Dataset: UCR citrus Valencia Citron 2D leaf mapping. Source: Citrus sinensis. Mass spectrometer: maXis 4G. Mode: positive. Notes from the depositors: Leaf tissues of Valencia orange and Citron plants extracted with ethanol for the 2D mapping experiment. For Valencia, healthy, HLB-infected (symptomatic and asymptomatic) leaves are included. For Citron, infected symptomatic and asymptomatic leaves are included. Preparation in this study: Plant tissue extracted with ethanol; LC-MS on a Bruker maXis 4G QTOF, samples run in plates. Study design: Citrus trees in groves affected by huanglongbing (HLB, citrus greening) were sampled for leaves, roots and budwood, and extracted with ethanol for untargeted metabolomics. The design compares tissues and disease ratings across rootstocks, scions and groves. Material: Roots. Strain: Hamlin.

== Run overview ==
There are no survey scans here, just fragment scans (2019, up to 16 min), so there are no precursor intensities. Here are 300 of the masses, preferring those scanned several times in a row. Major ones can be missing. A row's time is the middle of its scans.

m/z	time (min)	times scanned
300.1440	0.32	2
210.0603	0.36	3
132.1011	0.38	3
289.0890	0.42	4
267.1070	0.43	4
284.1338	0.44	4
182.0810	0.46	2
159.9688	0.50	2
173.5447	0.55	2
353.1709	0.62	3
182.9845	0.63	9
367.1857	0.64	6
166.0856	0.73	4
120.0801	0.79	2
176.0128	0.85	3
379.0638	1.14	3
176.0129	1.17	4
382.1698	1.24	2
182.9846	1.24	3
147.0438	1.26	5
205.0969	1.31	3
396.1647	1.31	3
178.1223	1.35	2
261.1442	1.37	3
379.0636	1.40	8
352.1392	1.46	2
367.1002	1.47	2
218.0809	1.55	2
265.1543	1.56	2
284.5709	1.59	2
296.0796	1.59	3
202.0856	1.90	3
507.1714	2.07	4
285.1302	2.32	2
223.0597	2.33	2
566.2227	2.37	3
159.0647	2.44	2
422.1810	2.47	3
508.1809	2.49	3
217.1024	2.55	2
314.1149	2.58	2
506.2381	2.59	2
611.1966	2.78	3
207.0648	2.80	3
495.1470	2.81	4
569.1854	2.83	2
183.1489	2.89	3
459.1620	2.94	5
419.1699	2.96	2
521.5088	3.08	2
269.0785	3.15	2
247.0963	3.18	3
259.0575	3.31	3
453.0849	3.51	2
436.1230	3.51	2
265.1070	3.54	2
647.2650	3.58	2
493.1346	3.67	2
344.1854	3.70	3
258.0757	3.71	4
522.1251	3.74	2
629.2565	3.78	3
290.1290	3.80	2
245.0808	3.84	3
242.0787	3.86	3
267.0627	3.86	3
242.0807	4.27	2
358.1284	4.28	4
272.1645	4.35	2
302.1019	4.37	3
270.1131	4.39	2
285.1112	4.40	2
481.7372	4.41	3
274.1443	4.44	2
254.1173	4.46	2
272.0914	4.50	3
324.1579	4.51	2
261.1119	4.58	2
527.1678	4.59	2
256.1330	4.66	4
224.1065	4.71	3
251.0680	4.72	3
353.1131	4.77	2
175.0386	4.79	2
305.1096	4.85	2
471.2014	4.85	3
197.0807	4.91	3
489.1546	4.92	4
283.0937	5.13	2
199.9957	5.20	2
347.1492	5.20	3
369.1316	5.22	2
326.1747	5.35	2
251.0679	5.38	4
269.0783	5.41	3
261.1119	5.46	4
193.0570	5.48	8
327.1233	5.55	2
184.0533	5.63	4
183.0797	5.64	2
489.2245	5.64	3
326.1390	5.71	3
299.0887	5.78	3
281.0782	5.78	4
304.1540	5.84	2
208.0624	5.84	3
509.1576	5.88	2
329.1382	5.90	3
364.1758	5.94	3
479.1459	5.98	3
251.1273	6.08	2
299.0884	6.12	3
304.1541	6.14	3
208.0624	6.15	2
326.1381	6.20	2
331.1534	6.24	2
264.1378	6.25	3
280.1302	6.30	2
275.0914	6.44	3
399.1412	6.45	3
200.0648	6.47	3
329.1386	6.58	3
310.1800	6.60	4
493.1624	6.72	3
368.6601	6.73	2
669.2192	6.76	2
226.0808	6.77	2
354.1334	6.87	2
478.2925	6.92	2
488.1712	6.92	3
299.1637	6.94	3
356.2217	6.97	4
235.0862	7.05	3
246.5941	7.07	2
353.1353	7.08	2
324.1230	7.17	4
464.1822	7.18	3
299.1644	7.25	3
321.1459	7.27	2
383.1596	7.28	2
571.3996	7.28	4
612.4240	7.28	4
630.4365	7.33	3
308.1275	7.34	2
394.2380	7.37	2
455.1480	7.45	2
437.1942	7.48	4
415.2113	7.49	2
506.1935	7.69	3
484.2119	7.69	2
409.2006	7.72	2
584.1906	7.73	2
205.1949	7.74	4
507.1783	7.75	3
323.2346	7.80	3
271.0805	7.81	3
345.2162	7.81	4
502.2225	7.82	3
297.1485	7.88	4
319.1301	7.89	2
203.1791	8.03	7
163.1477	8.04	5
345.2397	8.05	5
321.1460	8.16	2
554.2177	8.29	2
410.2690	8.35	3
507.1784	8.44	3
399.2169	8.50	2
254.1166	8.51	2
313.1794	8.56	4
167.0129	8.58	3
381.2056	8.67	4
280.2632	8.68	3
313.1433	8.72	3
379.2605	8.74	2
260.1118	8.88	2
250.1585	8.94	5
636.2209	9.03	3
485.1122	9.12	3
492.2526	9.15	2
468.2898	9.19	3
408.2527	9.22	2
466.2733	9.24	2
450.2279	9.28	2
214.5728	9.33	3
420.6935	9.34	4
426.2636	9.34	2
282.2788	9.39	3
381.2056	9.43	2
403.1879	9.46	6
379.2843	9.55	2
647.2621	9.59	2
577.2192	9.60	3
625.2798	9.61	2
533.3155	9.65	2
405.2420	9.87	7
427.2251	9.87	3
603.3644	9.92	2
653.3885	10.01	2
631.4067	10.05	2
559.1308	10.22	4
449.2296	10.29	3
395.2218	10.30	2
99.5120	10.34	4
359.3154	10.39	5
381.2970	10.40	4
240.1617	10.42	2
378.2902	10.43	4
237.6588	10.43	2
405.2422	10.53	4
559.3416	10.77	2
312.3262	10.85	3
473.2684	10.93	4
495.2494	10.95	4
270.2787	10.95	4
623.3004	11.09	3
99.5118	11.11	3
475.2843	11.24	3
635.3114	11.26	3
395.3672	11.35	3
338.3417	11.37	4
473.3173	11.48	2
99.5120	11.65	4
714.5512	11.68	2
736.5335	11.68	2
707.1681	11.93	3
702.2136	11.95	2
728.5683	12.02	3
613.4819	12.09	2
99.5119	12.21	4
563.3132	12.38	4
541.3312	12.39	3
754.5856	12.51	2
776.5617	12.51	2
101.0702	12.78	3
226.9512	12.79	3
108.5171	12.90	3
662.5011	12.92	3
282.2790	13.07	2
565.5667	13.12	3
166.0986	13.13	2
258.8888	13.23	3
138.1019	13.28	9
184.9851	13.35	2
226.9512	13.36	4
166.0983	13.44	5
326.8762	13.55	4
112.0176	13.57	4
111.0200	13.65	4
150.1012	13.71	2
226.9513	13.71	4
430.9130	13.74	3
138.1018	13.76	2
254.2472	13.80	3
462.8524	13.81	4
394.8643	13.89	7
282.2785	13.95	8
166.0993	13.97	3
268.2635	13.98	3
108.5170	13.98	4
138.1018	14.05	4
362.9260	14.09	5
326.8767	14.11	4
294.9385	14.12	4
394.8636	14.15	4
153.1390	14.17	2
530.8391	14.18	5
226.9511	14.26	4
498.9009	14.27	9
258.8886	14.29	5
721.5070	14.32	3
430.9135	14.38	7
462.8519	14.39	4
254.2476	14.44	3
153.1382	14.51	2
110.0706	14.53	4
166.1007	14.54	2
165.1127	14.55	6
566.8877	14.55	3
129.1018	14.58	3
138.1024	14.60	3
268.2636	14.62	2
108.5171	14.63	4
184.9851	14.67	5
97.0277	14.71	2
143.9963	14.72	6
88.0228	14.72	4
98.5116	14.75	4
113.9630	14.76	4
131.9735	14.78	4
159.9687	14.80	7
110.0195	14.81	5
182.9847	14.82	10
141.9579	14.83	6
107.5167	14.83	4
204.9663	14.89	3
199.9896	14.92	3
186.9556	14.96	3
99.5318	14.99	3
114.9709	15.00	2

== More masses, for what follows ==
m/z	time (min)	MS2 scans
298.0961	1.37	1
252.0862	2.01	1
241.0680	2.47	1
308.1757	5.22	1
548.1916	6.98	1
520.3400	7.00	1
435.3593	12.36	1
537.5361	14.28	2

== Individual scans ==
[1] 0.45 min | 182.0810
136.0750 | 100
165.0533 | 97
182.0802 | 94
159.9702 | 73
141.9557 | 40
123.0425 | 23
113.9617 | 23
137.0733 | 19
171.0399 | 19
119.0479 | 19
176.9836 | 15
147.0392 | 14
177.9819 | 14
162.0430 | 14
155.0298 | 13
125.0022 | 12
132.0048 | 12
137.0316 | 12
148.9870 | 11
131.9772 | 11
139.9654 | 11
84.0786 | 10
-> [M+H]+ of C9H11NO3, probably Tyrosine, NC(Cc1ccc(O)cc1)C(=O)O.

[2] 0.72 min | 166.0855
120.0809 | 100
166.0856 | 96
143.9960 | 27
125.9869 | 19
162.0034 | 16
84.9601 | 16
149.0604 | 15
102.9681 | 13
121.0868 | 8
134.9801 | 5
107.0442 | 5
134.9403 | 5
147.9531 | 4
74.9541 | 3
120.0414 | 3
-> [M+H]+ of C9H11NO2, probably Phenylalanine, NC(Cc1ccccc1)C(=O)O. This scan alone may not settle the call.
Assigned peaks:
  166.0856 = precursor
  149.0604 = C9H9O2+ (NH3 lost)
  120.0809 = C8H10N+ phenylalanine immonium
Candidates for C9H11NO2 [M+H]+, with the chance of each:
  Phenylalanine, NC(Cc1ccccc1)C(=O)O 81%
  other 19%

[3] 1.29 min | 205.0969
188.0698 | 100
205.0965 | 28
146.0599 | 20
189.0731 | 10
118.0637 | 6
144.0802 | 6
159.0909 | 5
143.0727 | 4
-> Level 2: Tryptophan | C11H12N2O2 | [M+H]+ | NC(Cc1c[nH]c2ccccc12)C(=O)O Could also be O=C(O)CNCc1c[nH]c2ccccc12. Class: Organoheterocyclic compounds / Indoles and derivatives.
Assigned peaks:
  205.0965 = precursor
  188.0698 = C11H10NO2+ (NH3 lost)
  159.0909 = C10H11N2+ (CH2O2 lost)
  146.0599 = C9H8NO+ (C2H5NO lost)
  144.0802 = C10H10N+ (CH3NO2 lost)
  118.0637 = C8H8N+ (C3H5NO2 lost)

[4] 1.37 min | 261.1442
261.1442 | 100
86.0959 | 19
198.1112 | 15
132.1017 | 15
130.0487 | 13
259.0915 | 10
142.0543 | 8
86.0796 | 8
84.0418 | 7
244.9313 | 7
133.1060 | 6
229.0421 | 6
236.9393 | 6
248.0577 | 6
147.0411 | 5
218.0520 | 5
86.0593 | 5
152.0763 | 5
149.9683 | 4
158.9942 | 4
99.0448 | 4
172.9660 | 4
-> Tentatively gamma-Glutamylleucine, CC(C)CC(NC(=O)CCC(N)C(=O)O)C(=O)O or a related isomer (C11H20N2O5, [M+H]+).

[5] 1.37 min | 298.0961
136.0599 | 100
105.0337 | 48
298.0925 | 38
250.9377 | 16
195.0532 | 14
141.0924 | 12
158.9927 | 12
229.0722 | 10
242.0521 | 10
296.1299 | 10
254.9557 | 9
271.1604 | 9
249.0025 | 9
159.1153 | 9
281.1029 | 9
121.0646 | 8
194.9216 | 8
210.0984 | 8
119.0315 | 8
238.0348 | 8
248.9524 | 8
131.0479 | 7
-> Tentatively 5'-methylthioadenosine, CSCC1OC(n2cnc3c(N)ncnc32)C(O)C1O (C11H15N5O3S, [M+H]+). This scan alone may not settle the call.
Assigned peaks:
  229.0722 = C11H9N4O2+
  210.0984 = C8H12N5O2+ (C3H4OS lost)
  195.0532 = C4H11N4O3S+
  121.0646 = C8H9O+
  105.0337 = C7H5O+
Candidates for C11H15N5O3S [M+H]+, with the chance of each:
  5'-methylthioadenosine, CSCC1OC(n2cnc3c(N)ncnc32)C(O)C1O 54%
  CSC1C(O)C(CO)OC1n1cnc2c(N)ncnc21 5%
  other 41%

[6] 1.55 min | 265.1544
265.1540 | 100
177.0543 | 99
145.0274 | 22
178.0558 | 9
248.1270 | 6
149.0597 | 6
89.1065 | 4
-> Neutral formula C14H20N2O3 ([M+H]+); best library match Feruloylputrescine, SMILES c1c(C=CC(=O)NCCCCN)ccc(O)c1OC. (Phenylpropanoids and polyketides > Cinnamic acids and derivatives).
Assigned peaks:
  265.1540 = precursor
  248.1270 = C14H18NO3+ (NH3 lost)
  177.0543 = C10H9O3+ feruloyl acylium
  149.0597 = C9H9O2+
  145.0274 = C9H5O2+
  89.1065 = C4H13N2+

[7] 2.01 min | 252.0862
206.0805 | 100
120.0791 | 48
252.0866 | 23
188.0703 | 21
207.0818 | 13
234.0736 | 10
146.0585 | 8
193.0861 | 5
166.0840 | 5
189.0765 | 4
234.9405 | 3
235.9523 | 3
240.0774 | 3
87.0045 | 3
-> [M+H]+ of C12H13NO5, probably n-carboxyacetyl-d-phenylalanine, O=C(O)CC(=O)NC(Cc1ccccc1)C(=O)O. Class: Carboxylic acids and derivatives.
Assigned peaks:
  252.0866 = precursor
  206.0805 = C11H12NO3+ (CH2O2 lost)
  193.0861 = C11H13O3+ (CHNO2 lost)
  188.0703 = C11H10NO2+ (CH2O2 + H2O lost)
  146.0585 = C9H8NO+
Candidates for C12H13NO5 [M+H]+, with the chance of each:
  n-carboxyacetyl-d-phenylalanine, O=C(O)CC(=O)NC(Cc1ccccc1)C(=O)O 73%
  other 27%

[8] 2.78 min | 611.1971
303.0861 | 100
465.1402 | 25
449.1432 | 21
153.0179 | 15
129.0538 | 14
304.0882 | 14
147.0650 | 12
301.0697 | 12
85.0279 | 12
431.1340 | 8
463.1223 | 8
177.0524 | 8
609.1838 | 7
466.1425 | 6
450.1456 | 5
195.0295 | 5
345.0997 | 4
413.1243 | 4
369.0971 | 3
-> [M+H]+ of C28H34O15. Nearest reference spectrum Hesperidin, COc1ccc(C2CC(=O)c3c(O)cc(OC4OC(COC5OC(C)C(O)C(O)C5O)C(O)C(O)C4O)cc3O2)cc1O; the fit is partial, so an isomer is as likely. Could also be Neohesperidin (COc1ccc(C2CC(=O)c3c(O)cc(OC4OC(CO)C(O)C(O)C4OC4OC(C)C(O)C(O)C4O)cc3O2)cc1O).
Assigned peaks:
  465.1402 = C22H25O11+
  449.1432 = C22H25O10+
  431.1340 = C22H23O9+
  413.1243 = C22H21O8+
  369.0971 = C20H17O7+
  303.0861 = C16H15O6+
  195.0295 = C9H7O5+
  153.0179 = C7H5O4+
  147.0650 = C6H11O4+
  129.0538 = C6H9O3+
  85.0279 = C4H5O2+

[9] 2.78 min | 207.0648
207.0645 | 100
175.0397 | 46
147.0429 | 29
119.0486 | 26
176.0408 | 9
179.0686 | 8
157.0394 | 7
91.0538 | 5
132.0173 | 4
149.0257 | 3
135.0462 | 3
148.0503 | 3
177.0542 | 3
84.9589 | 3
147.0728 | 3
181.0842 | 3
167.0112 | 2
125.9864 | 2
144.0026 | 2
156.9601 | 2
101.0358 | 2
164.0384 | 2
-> Sinapic acid, COc1cc(C=CC(=O)O)cc(OC)c1O or a close isomer (C11H12O5, [M+H-H2O]+). Class: Cinnamic acids and derivatives.
Assigned peaks:
  207.0645 = precursor
  179.0686 = C10H11O3+ (CO lost)
  177.0542 = C10H9O3+ (CH2O lost)
  175.0397 = C10H7O3+ (CH4O lost)
  147.0429 = C9H7O2+ (C2H4O2 lost)
  119.0486 = C8H7O+ (C3H4O3 lost)
  91.0538 = C7H7+
Candidates for C11H12O5 [M+H-H2O]+, with the chance of each:
  Sinapic acid, COc1cc(C=CC(=O)O)cc(OC)c1O 40%
  other 60%

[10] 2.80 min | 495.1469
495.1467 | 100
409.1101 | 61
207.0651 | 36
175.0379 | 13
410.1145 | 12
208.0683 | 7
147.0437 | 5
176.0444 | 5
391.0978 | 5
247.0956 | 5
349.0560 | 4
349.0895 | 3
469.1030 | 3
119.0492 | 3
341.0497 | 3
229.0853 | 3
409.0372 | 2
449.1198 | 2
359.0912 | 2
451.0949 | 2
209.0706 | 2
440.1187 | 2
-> Likely COc1cc(C=CC(=O)OCC2OC(OC(C)(C)C(=O)O)C(O)C(O)C2O)cc(OC)c1O or a close isomer (C21H28O12, [M+Na]+).
Assigned peaks:
  495.1467 = precursor
  391.0978 = C17H20NaO9+
  349.0895 = C15H18NaO8+
  207.0651 = C11H11O4+
  147.0437 = C9H7O2+
  119.0492 = C8H7O+

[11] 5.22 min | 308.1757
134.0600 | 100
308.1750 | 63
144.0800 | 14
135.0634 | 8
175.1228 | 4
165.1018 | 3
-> [M+H]+ of C19H21N3O, probably Evodiamide, CNc1ccccc1C(=O)N(C)CCc1c[nH]c2ccccc12.
Assigned peaks:
  308.1750 = precursor
  175.1228 = C11H15N2+
  144.0800 = C10H10N+
  134.0600 = C8H8NO+
Candidates for C19H21N3O [M+H]+, with the chance of each:
  Evodiamide, CNc1ccccc1C(=O)N(C)CCc1c[nH]c2ccccc12 74%
  other 26%

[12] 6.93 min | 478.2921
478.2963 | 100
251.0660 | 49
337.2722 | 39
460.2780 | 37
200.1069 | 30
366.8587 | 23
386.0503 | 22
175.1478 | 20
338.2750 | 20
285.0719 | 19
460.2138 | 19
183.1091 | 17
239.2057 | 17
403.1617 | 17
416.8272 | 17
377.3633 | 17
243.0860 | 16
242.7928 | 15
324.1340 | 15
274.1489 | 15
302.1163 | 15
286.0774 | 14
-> [M+H]+ of LPE 18:2, C23H44NO7P (rule-based lipid annotation).
Assigned peaks:
  478.2963 = precursor
  460.2780 = C23H43NO6P+ (H2O lost)
  337.2722 = C21H37O3+
  251.0660 = C9H16O6P+
  200.1069 = C13H14NO+
  175.1478 = C13H19+

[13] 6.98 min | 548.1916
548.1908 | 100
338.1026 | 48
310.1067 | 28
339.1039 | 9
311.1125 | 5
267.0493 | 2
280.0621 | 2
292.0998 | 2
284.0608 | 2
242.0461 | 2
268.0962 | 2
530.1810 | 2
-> Tentatively COc1cc(C2Oc3ccc4c(=O)c5c(O)cc6c(c5n(C)c4c3OC2CO)C=CC(C)(C)O6)cc(OC)c1O or a related isomer (C30H29NO9, [M+H]+).
Assigned peaks:
  548.1908 = precursor
  338.1026 = C19H16NO5+
  310.1067 = C18H16NO4+
  292.0998 = C11H18NO8+
  280.0621 = C16H10NO4+
  267.0493 = C12H11O7+
Candidates for C30H29NO9 [M+H]+, with the chance of each:
  COc1cc(C2Oc3ccc4c(=O)c5c(O)cc6c(c5n(C)c4c3OC2CO)C=CC(C)(C)O6)cc(OC)c1O 31%
  other 69%

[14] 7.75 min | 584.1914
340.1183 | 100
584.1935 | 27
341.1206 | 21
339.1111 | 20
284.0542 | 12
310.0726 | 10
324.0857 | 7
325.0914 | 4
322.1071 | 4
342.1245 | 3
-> Tentatively Cn1c2c(OC3c4c(ccc5ccc(=O)oc45)OC(C)(C)C3O)c(O)ccc2c(=O)c2c(O)cc3c(c21)C=CC(C)(C)O3 or a related isomer (C33H29NO9, [M+H]+).
Assigned peaks:
  584.1935 = precursor
  340.1183 = C19H18NO5+
  324.0857 = C18H14NO5+
  310.0726 = C17H12NO5+
  284.0542 = C15H10NO5+
Candidates for C33H29NO9 [M+H]+, with the chance of each:
  Cn1c2c(OC3c4c(ccc5ccc(=O)oc45)OC(C)(C)C3O)c(O)ccc2c(=O)c2c(O)cc3c(c21)C=CC(C)(C)O3 41%
  other 59%

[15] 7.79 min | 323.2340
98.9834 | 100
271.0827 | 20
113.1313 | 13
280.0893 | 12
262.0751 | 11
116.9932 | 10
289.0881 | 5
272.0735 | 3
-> Tentatively Bis(2-ethylhexyl) phosphate, CCCCC(CC)COP(=O)(O)OCC(CC)CCCC (C16H35O4P, [M+H]+). Class: Organic phosphoric acids and derivatives.
Assigned peaks:
  113.1313 = C8H17+
  98.9834 = H4O4P+
Candidates for C16H35O4P [M+H]+, with the chance of each:
  Bis(2-ethylhexyl) phosphate, CCCCC(CC)COP(=O)(O)OCC(CC)CCCC 59%
  other 41%

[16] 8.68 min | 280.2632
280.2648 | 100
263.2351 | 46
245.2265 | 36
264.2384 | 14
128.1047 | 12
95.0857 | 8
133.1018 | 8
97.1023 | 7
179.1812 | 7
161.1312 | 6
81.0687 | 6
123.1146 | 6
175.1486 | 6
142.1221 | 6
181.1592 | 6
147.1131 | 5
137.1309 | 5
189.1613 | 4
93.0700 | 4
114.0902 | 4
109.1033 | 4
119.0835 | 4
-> Tentatively the lipid FA 18:2 amide (C18H33NO, [M+H]+).
Assigned peaks:
  280.2648 = precursor
  263.2351 = C18H31O+ (NH3 lost)
  245.2265 = C18H29+ (H2O + NH3 lost)
  181.1592 = C12H21O+ (C6H13N lost)
  142.1221 = C8H16NO+
  137.1309 = C10H17+
  133.1018 = C10H13+
  114.0902 = C6H12NO+
  97.1023 = C7H13+
  95.0857 = C7H11+
  93.0700 = C7H9+
  81.0687 = C6H9+

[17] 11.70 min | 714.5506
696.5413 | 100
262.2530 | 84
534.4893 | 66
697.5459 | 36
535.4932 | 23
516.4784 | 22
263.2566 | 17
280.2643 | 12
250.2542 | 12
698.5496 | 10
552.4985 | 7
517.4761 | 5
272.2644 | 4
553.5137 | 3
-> Tentatively the lipid HexCer 34:2;O3 (C40H75NO9, [M+H]+).
Assigned peaks:
  696.5413 = C40H74NO8+ (H2O lost)
  552.4985 = C34H66NO4+
  534.4893 = C34H64NO3+
  517.4761 = C38H61+
  516.4784 = C34H62NO2+
  280.2643 = C18H34NO+
  262.2530 = C18H32N+
  250.2542 = C17H32N+

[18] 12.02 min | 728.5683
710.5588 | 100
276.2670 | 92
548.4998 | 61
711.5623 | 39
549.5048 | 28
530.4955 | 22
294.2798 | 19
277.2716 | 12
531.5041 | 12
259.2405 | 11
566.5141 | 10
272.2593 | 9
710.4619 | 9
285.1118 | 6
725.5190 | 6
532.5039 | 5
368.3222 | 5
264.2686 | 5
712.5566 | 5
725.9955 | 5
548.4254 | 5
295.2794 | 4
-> Lipid HexCer 35:2;O3 (C41H77NO9, [M+H]+); chains and positions are not fixed.
Assigned peaks:
  710.5588 = C41H76NO8+ (H2O lost)
  566.5141 = C35H68NO4+
  548.4998 = C35H66NO3+
  532.5039 = C35H66NO2+
  530.4955 = C35H64NO2+
  294.2798 = C19H36NO+
  285.1118 = C17H17O4+
  276.2670 = C19H34N+
  272.2593 = C16H34NO2+
  264.2686 = C18H34N+
  259.2405 = C19H31+

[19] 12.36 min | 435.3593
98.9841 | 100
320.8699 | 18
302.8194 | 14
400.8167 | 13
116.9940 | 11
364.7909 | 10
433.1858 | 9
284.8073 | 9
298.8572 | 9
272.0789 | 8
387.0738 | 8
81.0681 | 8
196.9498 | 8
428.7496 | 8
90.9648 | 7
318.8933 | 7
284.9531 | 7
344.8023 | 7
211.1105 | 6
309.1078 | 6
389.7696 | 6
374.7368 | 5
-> Tentatively Tris(2-ethylhexyl)phosphate, CCCCC(CC)COP(=O)(OCC(CC)CCCC)OCC(CC)CCCC (C24H51O4P, [M+H]+). Class: Organic phosphoric acids and derivatives.
Assigned peaks:
  98.9841 = H4O4P+
Candidates for C24H51O4P [M+H]+, with the chance of each:
  Tris(2-ethylhexyl)phosphate, CCCCC(CC)COP(=O)(OCC(CC)CCCC)OCC(CC)CCCC 61%
  trioctyl phosphate, CCCCCCCCOP(=O)(OCCCCCCCC)OCCCCCCCC 6%
  other 33%

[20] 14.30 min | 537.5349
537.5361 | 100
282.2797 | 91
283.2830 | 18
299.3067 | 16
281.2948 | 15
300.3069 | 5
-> Tentatively N-[2-(hexadecanoylamino)ethyl]hexadecanamide, CCCCCCCCCCCCCCCC(=O)NCCNC(=O)CCCCCCCCCCCCCCC or a related isomer (C34H68N2O2, [M+H]+). Class: Fatty Acyls.
Assigned peaks:
  537.5361 = precursor
  299.3067 = C18H39N2O+
  282.2797 = C18H36NO+
  281.2948 = C18H37N2+

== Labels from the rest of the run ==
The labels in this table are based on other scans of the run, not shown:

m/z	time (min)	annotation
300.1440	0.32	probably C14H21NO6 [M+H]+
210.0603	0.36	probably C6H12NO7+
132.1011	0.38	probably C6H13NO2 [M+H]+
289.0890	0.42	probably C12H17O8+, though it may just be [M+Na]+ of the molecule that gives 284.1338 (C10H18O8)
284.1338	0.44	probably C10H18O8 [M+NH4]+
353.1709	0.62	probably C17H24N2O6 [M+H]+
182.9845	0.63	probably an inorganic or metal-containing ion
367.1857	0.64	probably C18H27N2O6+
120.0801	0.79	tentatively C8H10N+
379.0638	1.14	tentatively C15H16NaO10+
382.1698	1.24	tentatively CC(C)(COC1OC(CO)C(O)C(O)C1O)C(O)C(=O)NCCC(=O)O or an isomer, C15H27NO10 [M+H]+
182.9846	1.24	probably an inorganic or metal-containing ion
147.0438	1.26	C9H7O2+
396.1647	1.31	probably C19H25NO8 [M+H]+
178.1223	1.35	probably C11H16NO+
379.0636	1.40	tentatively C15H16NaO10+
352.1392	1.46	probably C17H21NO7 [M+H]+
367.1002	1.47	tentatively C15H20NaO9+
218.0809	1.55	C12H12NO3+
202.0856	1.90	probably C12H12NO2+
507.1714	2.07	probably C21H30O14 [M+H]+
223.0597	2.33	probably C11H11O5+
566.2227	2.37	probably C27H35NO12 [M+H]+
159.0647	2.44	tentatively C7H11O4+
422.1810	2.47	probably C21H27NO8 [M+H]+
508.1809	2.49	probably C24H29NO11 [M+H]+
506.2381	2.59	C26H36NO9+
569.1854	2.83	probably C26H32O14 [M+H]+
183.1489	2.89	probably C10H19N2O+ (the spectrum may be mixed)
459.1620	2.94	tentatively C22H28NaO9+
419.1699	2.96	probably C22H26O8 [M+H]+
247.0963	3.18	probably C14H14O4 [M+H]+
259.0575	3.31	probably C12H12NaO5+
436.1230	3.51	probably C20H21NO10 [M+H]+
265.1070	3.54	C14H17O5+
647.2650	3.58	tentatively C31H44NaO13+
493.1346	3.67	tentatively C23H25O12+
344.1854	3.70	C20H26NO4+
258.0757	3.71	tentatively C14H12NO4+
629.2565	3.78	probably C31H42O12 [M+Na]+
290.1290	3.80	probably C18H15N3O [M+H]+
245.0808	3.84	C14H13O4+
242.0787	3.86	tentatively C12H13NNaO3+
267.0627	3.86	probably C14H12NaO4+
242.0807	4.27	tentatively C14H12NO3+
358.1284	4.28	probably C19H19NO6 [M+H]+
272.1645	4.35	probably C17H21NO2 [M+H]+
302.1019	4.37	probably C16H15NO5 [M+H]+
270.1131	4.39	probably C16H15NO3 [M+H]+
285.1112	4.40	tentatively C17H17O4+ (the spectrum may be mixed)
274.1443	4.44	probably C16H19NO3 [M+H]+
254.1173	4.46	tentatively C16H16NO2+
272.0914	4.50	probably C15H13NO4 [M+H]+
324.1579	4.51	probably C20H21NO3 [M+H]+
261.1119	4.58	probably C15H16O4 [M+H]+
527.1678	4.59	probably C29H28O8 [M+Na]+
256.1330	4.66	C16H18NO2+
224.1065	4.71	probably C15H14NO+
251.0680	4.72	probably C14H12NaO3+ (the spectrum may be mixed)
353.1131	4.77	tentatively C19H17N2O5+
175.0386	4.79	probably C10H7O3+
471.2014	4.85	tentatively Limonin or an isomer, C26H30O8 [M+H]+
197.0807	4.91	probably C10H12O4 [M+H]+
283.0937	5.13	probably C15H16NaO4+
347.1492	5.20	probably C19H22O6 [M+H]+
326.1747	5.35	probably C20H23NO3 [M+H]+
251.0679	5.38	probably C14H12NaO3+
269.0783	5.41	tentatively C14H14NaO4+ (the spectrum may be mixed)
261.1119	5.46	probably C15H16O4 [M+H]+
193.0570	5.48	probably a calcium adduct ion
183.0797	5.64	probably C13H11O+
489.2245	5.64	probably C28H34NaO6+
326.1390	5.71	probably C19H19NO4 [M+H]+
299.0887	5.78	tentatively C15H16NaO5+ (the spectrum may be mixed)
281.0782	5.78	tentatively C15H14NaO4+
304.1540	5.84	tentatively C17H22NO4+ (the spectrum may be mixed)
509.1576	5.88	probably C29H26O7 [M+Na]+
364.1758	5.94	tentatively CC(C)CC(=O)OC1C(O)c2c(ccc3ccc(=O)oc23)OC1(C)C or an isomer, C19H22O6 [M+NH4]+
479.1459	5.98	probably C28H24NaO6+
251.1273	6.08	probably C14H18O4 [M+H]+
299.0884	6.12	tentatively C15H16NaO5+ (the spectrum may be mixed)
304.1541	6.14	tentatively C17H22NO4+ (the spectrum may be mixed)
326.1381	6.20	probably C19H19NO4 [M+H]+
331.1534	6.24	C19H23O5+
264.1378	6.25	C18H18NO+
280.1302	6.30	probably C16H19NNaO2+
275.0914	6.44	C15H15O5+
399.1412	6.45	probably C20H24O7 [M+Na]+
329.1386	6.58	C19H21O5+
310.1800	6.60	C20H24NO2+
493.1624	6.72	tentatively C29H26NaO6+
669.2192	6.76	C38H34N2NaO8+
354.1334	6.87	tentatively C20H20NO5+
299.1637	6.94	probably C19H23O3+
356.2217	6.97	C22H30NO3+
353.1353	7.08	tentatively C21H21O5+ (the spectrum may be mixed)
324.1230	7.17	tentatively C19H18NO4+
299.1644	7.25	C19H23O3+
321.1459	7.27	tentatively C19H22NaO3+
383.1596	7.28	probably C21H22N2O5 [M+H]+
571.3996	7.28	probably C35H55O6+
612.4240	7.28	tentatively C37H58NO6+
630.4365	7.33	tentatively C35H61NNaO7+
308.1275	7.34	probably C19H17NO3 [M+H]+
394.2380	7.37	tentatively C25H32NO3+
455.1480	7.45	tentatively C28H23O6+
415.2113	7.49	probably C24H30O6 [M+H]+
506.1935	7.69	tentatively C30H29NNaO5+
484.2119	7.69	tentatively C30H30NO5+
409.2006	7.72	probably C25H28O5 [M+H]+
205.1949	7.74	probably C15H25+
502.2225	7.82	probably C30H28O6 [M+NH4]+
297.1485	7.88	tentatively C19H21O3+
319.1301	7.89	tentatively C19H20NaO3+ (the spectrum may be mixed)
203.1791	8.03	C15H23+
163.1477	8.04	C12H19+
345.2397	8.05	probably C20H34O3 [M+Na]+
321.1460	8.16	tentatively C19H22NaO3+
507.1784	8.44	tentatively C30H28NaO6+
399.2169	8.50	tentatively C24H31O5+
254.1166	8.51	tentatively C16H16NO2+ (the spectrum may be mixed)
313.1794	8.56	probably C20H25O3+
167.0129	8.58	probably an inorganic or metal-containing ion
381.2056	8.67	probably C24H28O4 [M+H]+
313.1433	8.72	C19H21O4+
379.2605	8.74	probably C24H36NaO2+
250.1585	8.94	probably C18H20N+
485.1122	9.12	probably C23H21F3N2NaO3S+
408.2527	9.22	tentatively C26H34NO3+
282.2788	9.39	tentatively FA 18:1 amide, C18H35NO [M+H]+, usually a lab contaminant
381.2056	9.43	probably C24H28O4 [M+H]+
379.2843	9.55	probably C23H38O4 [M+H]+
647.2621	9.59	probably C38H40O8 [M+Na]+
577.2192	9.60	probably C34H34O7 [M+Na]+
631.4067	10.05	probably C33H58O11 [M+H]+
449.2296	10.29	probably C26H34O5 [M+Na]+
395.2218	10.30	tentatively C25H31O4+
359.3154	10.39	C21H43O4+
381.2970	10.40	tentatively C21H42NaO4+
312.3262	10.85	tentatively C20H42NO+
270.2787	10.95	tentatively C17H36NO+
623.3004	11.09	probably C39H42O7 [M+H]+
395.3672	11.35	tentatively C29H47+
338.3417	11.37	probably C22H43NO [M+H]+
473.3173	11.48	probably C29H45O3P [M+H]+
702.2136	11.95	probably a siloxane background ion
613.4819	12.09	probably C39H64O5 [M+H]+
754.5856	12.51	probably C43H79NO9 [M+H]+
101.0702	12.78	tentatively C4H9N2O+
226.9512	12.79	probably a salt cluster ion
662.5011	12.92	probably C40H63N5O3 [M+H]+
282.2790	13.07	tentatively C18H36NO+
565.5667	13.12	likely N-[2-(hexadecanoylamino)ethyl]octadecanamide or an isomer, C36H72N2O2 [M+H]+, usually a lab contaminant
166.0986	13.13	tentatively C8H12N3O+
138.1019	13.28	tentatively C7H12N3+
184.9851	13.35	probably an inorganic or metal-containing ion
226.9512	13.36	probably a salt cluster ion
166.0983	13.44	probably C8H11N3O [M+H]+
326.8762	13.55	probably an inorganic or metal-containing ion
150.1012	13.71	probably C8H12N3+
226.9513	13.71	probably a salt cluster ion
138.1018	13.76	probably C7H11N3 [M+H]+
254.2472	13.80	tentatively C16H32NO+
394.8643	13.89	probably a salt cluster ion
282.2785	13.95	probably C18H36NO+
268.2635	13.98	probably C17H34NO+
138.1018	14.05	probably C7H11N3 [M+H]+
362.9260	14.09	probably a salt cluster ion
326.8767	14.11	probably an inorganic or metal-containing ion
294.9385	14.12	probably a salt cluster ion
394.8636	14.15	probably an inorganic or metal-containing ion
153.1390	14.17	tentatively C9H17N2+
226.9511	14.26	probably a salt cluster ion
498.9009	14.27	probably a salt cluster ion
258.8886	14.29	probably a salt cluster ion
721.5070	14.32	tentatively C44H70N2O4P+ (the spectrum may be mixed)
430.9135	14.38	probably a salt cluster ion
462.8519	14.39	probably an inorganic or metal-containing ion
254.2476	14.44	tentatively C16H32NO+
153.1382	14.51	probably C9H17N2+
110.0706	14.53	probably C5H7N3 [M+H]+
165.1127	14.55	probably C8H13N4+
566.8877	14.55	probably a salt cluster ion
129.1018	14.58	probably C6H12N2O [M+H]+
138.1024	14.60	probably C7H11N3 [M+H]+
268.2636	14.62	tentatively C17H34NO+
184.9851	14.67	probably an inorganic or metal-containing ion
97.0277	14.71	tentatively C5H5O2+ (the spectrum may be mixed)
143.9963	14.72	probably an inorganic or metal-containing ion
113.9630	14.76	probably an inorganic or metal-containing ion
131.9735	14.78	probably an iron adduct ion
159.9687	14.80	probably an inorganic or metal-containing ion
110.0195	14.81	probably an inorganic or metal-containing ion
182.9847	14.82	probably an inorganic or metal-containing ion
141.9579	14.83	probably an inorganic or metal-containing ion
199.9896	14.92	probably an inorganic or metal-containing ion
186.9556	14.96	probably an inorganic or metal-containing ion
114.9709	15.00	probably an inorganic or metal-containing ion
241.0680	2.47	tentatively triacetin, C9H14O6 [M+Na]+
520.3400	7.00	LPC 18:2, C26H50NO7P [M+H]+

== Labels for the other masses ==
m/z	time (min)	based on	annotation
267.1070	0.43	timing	probably [M+H]+ of the molecule that gives 284.1338 (C10H18O8)
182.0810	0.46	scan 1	likely Tyrosine, C9H11NO3 [M+H]+
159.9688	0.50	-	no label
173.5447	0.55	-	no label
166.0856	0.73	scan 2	likely Phenylalanine, C9H11NO2 [M+H]+
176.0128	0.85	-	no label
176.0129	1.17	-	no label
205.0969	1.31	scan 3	putatively Tryptophan or an isomer, C11H12N2O2 [M+H]+
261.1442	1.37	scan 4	tentatively gamma-Glutamylleucine or an isomer, C11H20N2O5 [M+H]+
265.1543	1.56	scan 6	putatively Feruloylputrescine, C14H20N2O3 [M+H]+
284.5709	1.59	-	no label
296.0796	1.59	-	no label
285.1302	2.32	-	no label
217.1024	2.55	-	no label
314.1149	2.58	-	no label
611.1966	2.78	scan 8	tentatively Hesperidin or an isomer, C28H34O15 [M+H]+
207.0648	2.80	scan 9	Sinapic acid or an isomer, C11H12O5 [M+H-H2O]+
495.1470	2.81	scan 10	likely COc1cc(C=CC(=O)OCC2OC(OC(C)(C)C(=O)O)C(O)C(O)C2O)cc(OC)c1O or an isomer, C21H28O12 [M+Na]+
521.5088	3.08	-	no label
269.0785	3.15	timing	probably [M+Na]+ of the molecule that gives 247.0963 (C14H14O4)
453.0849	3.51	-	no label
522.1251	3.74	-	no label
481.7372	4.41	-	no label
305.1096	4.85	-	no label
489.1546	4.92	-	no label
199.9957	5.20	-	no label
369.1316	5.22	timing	probably [M+Na]+ of the molecule that gives 347.1492 (C19H22O6)
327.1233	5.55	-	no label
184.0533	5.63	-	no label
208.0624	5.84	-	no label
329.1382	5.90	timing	probably [M+H-H2O]+ of the molecule that gives 364.1758 (C19H22O6)
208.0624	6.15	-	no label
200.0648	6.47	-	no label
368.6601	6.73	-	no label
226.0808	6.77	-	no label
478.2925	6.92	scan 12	LPE 18:2, C23H44NO7P [M+H]+
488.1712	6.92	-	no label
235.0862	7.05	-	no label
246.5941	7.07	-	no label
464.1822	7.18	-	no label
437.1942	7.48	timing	probably [M+Na]+ of the molecule that gives 415.2113 (C24H30O6)
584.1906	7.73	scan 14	tentatively Cn1c2c(OC3c4c(ccc5ccc(=O)oc45)OC(C)(C)C3O)c(O)ccc2c(=O)c2c(O)cc3c(c21)C=CC(C)(C)O3 or an isomer, C33H29NO9 [M+H]+
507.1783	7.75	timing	probably [M+Na]+ of the molecule that gives 502.2225 (C30H28O6)
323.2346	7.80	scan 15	tentatively Bis(2-ethylhexyl) phosphate, C16H35O4P [M+H]+, usually a lab contaminant
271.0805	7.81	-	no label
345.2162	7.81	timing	probably [M+Na]+ of the molecule that gives 323.2346 (tentatively Bis(2-ethylhexyl) phosphate), usually a lab contaminant
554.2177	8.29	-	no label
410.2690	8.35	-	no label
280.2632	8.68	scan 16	tentatively FA 18:2 amide, C18H33NO [M+H]+
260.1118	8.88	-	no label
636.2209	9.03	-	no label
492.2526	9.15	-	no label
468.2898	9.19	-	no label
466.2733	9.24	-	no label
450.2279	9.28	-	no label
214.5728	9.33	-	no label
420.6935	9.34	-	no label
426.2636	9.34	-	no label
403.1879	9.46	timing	probably [M+Na]+ of the molecule that gives 381.2056 (C24H28O4)
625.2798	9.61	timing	probably [M+H]+ of the molecule that gives 647.2621 (C38H40O8)
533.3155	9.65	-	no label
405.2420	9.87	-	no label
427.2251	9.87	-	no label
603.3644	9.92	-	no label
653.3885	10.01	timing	probably [M+Na]+ of the molecule that gives 631.4067 (C33H58O11)
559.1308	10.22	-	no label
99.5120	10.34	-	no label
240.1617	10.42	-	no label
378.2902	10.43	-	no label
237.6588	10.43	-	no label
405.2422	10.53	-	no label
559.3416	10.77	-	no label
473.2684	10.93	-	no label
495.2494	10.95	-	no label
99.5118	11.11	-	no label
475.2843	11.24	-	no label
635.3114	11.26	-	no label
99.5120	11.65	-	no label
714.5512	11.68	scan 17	tentatively HexCer 34:2;O3, C40H75NO9 [M+H]+
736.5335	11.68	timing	probably [M+Na]+ of the molecule that gives 714.5512 (tentatively HexCer 34:2;O3)
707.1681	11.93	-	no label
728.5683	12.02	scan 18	HexCer 35:2;O3, C41H77NO9 [M+H]+
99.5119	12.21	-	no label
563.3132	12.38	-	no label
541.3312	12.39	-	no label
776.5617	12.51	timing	probably [M+Na]+ of the molecule that gives 754.5856 (C43H79NO9)
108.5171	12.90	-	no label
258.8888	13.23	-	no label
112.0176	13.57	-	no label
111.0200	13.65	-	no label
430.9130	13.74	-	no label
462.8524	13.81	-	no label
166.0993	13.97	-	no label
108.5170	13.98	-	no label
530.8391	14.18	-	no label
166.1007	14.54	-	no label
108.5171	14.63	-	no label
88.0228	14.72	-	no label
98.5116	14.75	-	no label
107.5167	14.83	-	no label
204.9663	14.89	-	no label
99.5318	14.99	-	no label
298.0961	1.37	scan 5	tentatively 5'-methylthioadenosine, C11H15N5O3S [M+H]+
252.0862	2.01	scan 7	likely n-carboxyacetyl-d-phenylalanine, C12H13NO5 [M+H]+
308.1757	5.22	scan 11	likely Evodiamide, C19H21N3O [M+H]+
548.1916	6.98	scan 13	tentatively COc1cc(C2Oc3ccc4c(=O)c5c(O)cc6c(c5n(C)c4c3OC2CO)C=CC(C)(C)O6)cc(OC)c1O or an isomer, C30H29NO9 [M+H]+
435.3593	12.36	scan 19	tentatively Tris(2-ethylhexyl)phosphate, C24H51O4P [M+H]+, usually a lab contaminant
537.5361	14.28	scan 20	tentatively N-[2-(hexadecanoylamino)ethyl]hexadecanamide or an isomer, C34H68N2O2 [M+H]+, usually a lab contaminant

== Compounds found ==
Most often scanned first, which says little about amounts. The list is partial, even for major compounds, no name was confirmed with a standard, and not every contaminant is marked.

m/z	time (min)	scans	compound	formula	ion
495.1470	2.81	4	likely COc1cc(C=CC(=O)OCC2OC(OC(C)(C)C(=O)O)C(O)C(O)C2O)cc(OC)c1O or an isomer	C21H28O12	[M+Na]+
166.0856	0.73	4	likely Phenylalanine	C9H11NO2	[M+H]+
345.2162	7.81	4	tentatively Bis(2-ethylhexyl) phosphate, usually a lab contaminant	C16H35O4P	probably [M+Na]+
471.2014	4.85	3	tentatively Limonin or an isomer	C26H30O8	[M+H]+
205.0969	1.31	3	putatively Tryptophan or an isomer	C11H12N2O2	[M+H]+
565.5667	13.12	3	likely N-[2-(hexadecanoylamino)ethyl]octadecanamide or an isomer, usually a lab contaminant	C36H72N2O2	[M+H]+
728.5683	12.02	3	HexCer 35:2;O3	C41H77NO9	[M+H]+
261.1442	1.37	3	tentatively gamma-Glutamylleucine or an isomer	C11H20N2O5	[M+H]+
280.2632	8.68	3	tentatively FA 18:2 amide	C18H33NO	[M+H]+
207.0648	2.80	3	Sinapic acid or an isomer	C11H12O5	[M+H-H2O]+
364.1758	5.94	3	tentatively CC(C)CC(=O)OC1C(O)c2c(ccc3ccc(=O)oc23)OC1(C)C or an isomer	C19H22O6	[M+NH4]+
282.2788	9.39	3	tentatively FA 18:1 amide, usually a lab contaminant	C18H35NO	[M+H]+
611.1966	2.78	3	tentatively Hesperidin or an isomer	C28H34O15	[M+H]+
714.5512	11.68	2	tentatively HexCer 34:2;O3	C40H75NO9	[M+H]+
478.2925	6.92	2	LPE 18:2	C23H44NO7P	[M+H]+
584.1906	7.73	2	tentatively Cn1c2c(OC3c4c(ccc5ccc(=O)oc45)OC(C)(C)C3O)c(O)ccc2c(=O)c2c(O)cc3c(c21)C=CC(C)(C)O3 or an isomer	C33H29NO9	[M+H]+
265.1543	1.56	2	putatively Feruloylputrescine	C14H20N2O3	[M+H]+
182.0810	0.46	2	likely Tyrosine	C9H11NO3	[M+H]+
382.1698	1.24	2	tentatively CC(C)(COC1OC(CO)C(O)C(O)C1O)C(O)C(=O)NCCC(=O)O or an isomer	C15H27NO10	[M+H]+
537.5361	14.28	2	tentatively N-[2-(hexadecanoylamino)ethyl]hexadecanamide or an isomer, usually a lab contaminant	C34H68N2O2	[M+H]+
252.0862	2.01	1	likely n-carboxyacetyl-d-phenylalanine	C12H13NO5	[M+H]+
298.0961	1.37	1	tentatively 5'-methylthioadenosine	C11H15N5O3S	[M+H]+
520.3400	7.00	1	LPC 18:2	C26H50NO7P	[M+H]+
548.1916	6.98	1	tentatively COc1cc(C2Oc3ccc4c(=O)c5c(O)cc6c(c5n(C)c4c3OC2CO)C=CC(C)(C)O6)cc(OC)c1O or an isomer	C30H29NO9	[M+H]+
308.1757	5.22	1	likely Evodiamide	C19H21N3O	[M+H]+
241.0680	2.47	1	tentatively triacetin	C9H14O6	[M+Na]+
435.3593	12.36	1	tentatively Tris(2-ethylhexyl)phosphate, usually a lab contaminant	C24H51O4P	[M+H]+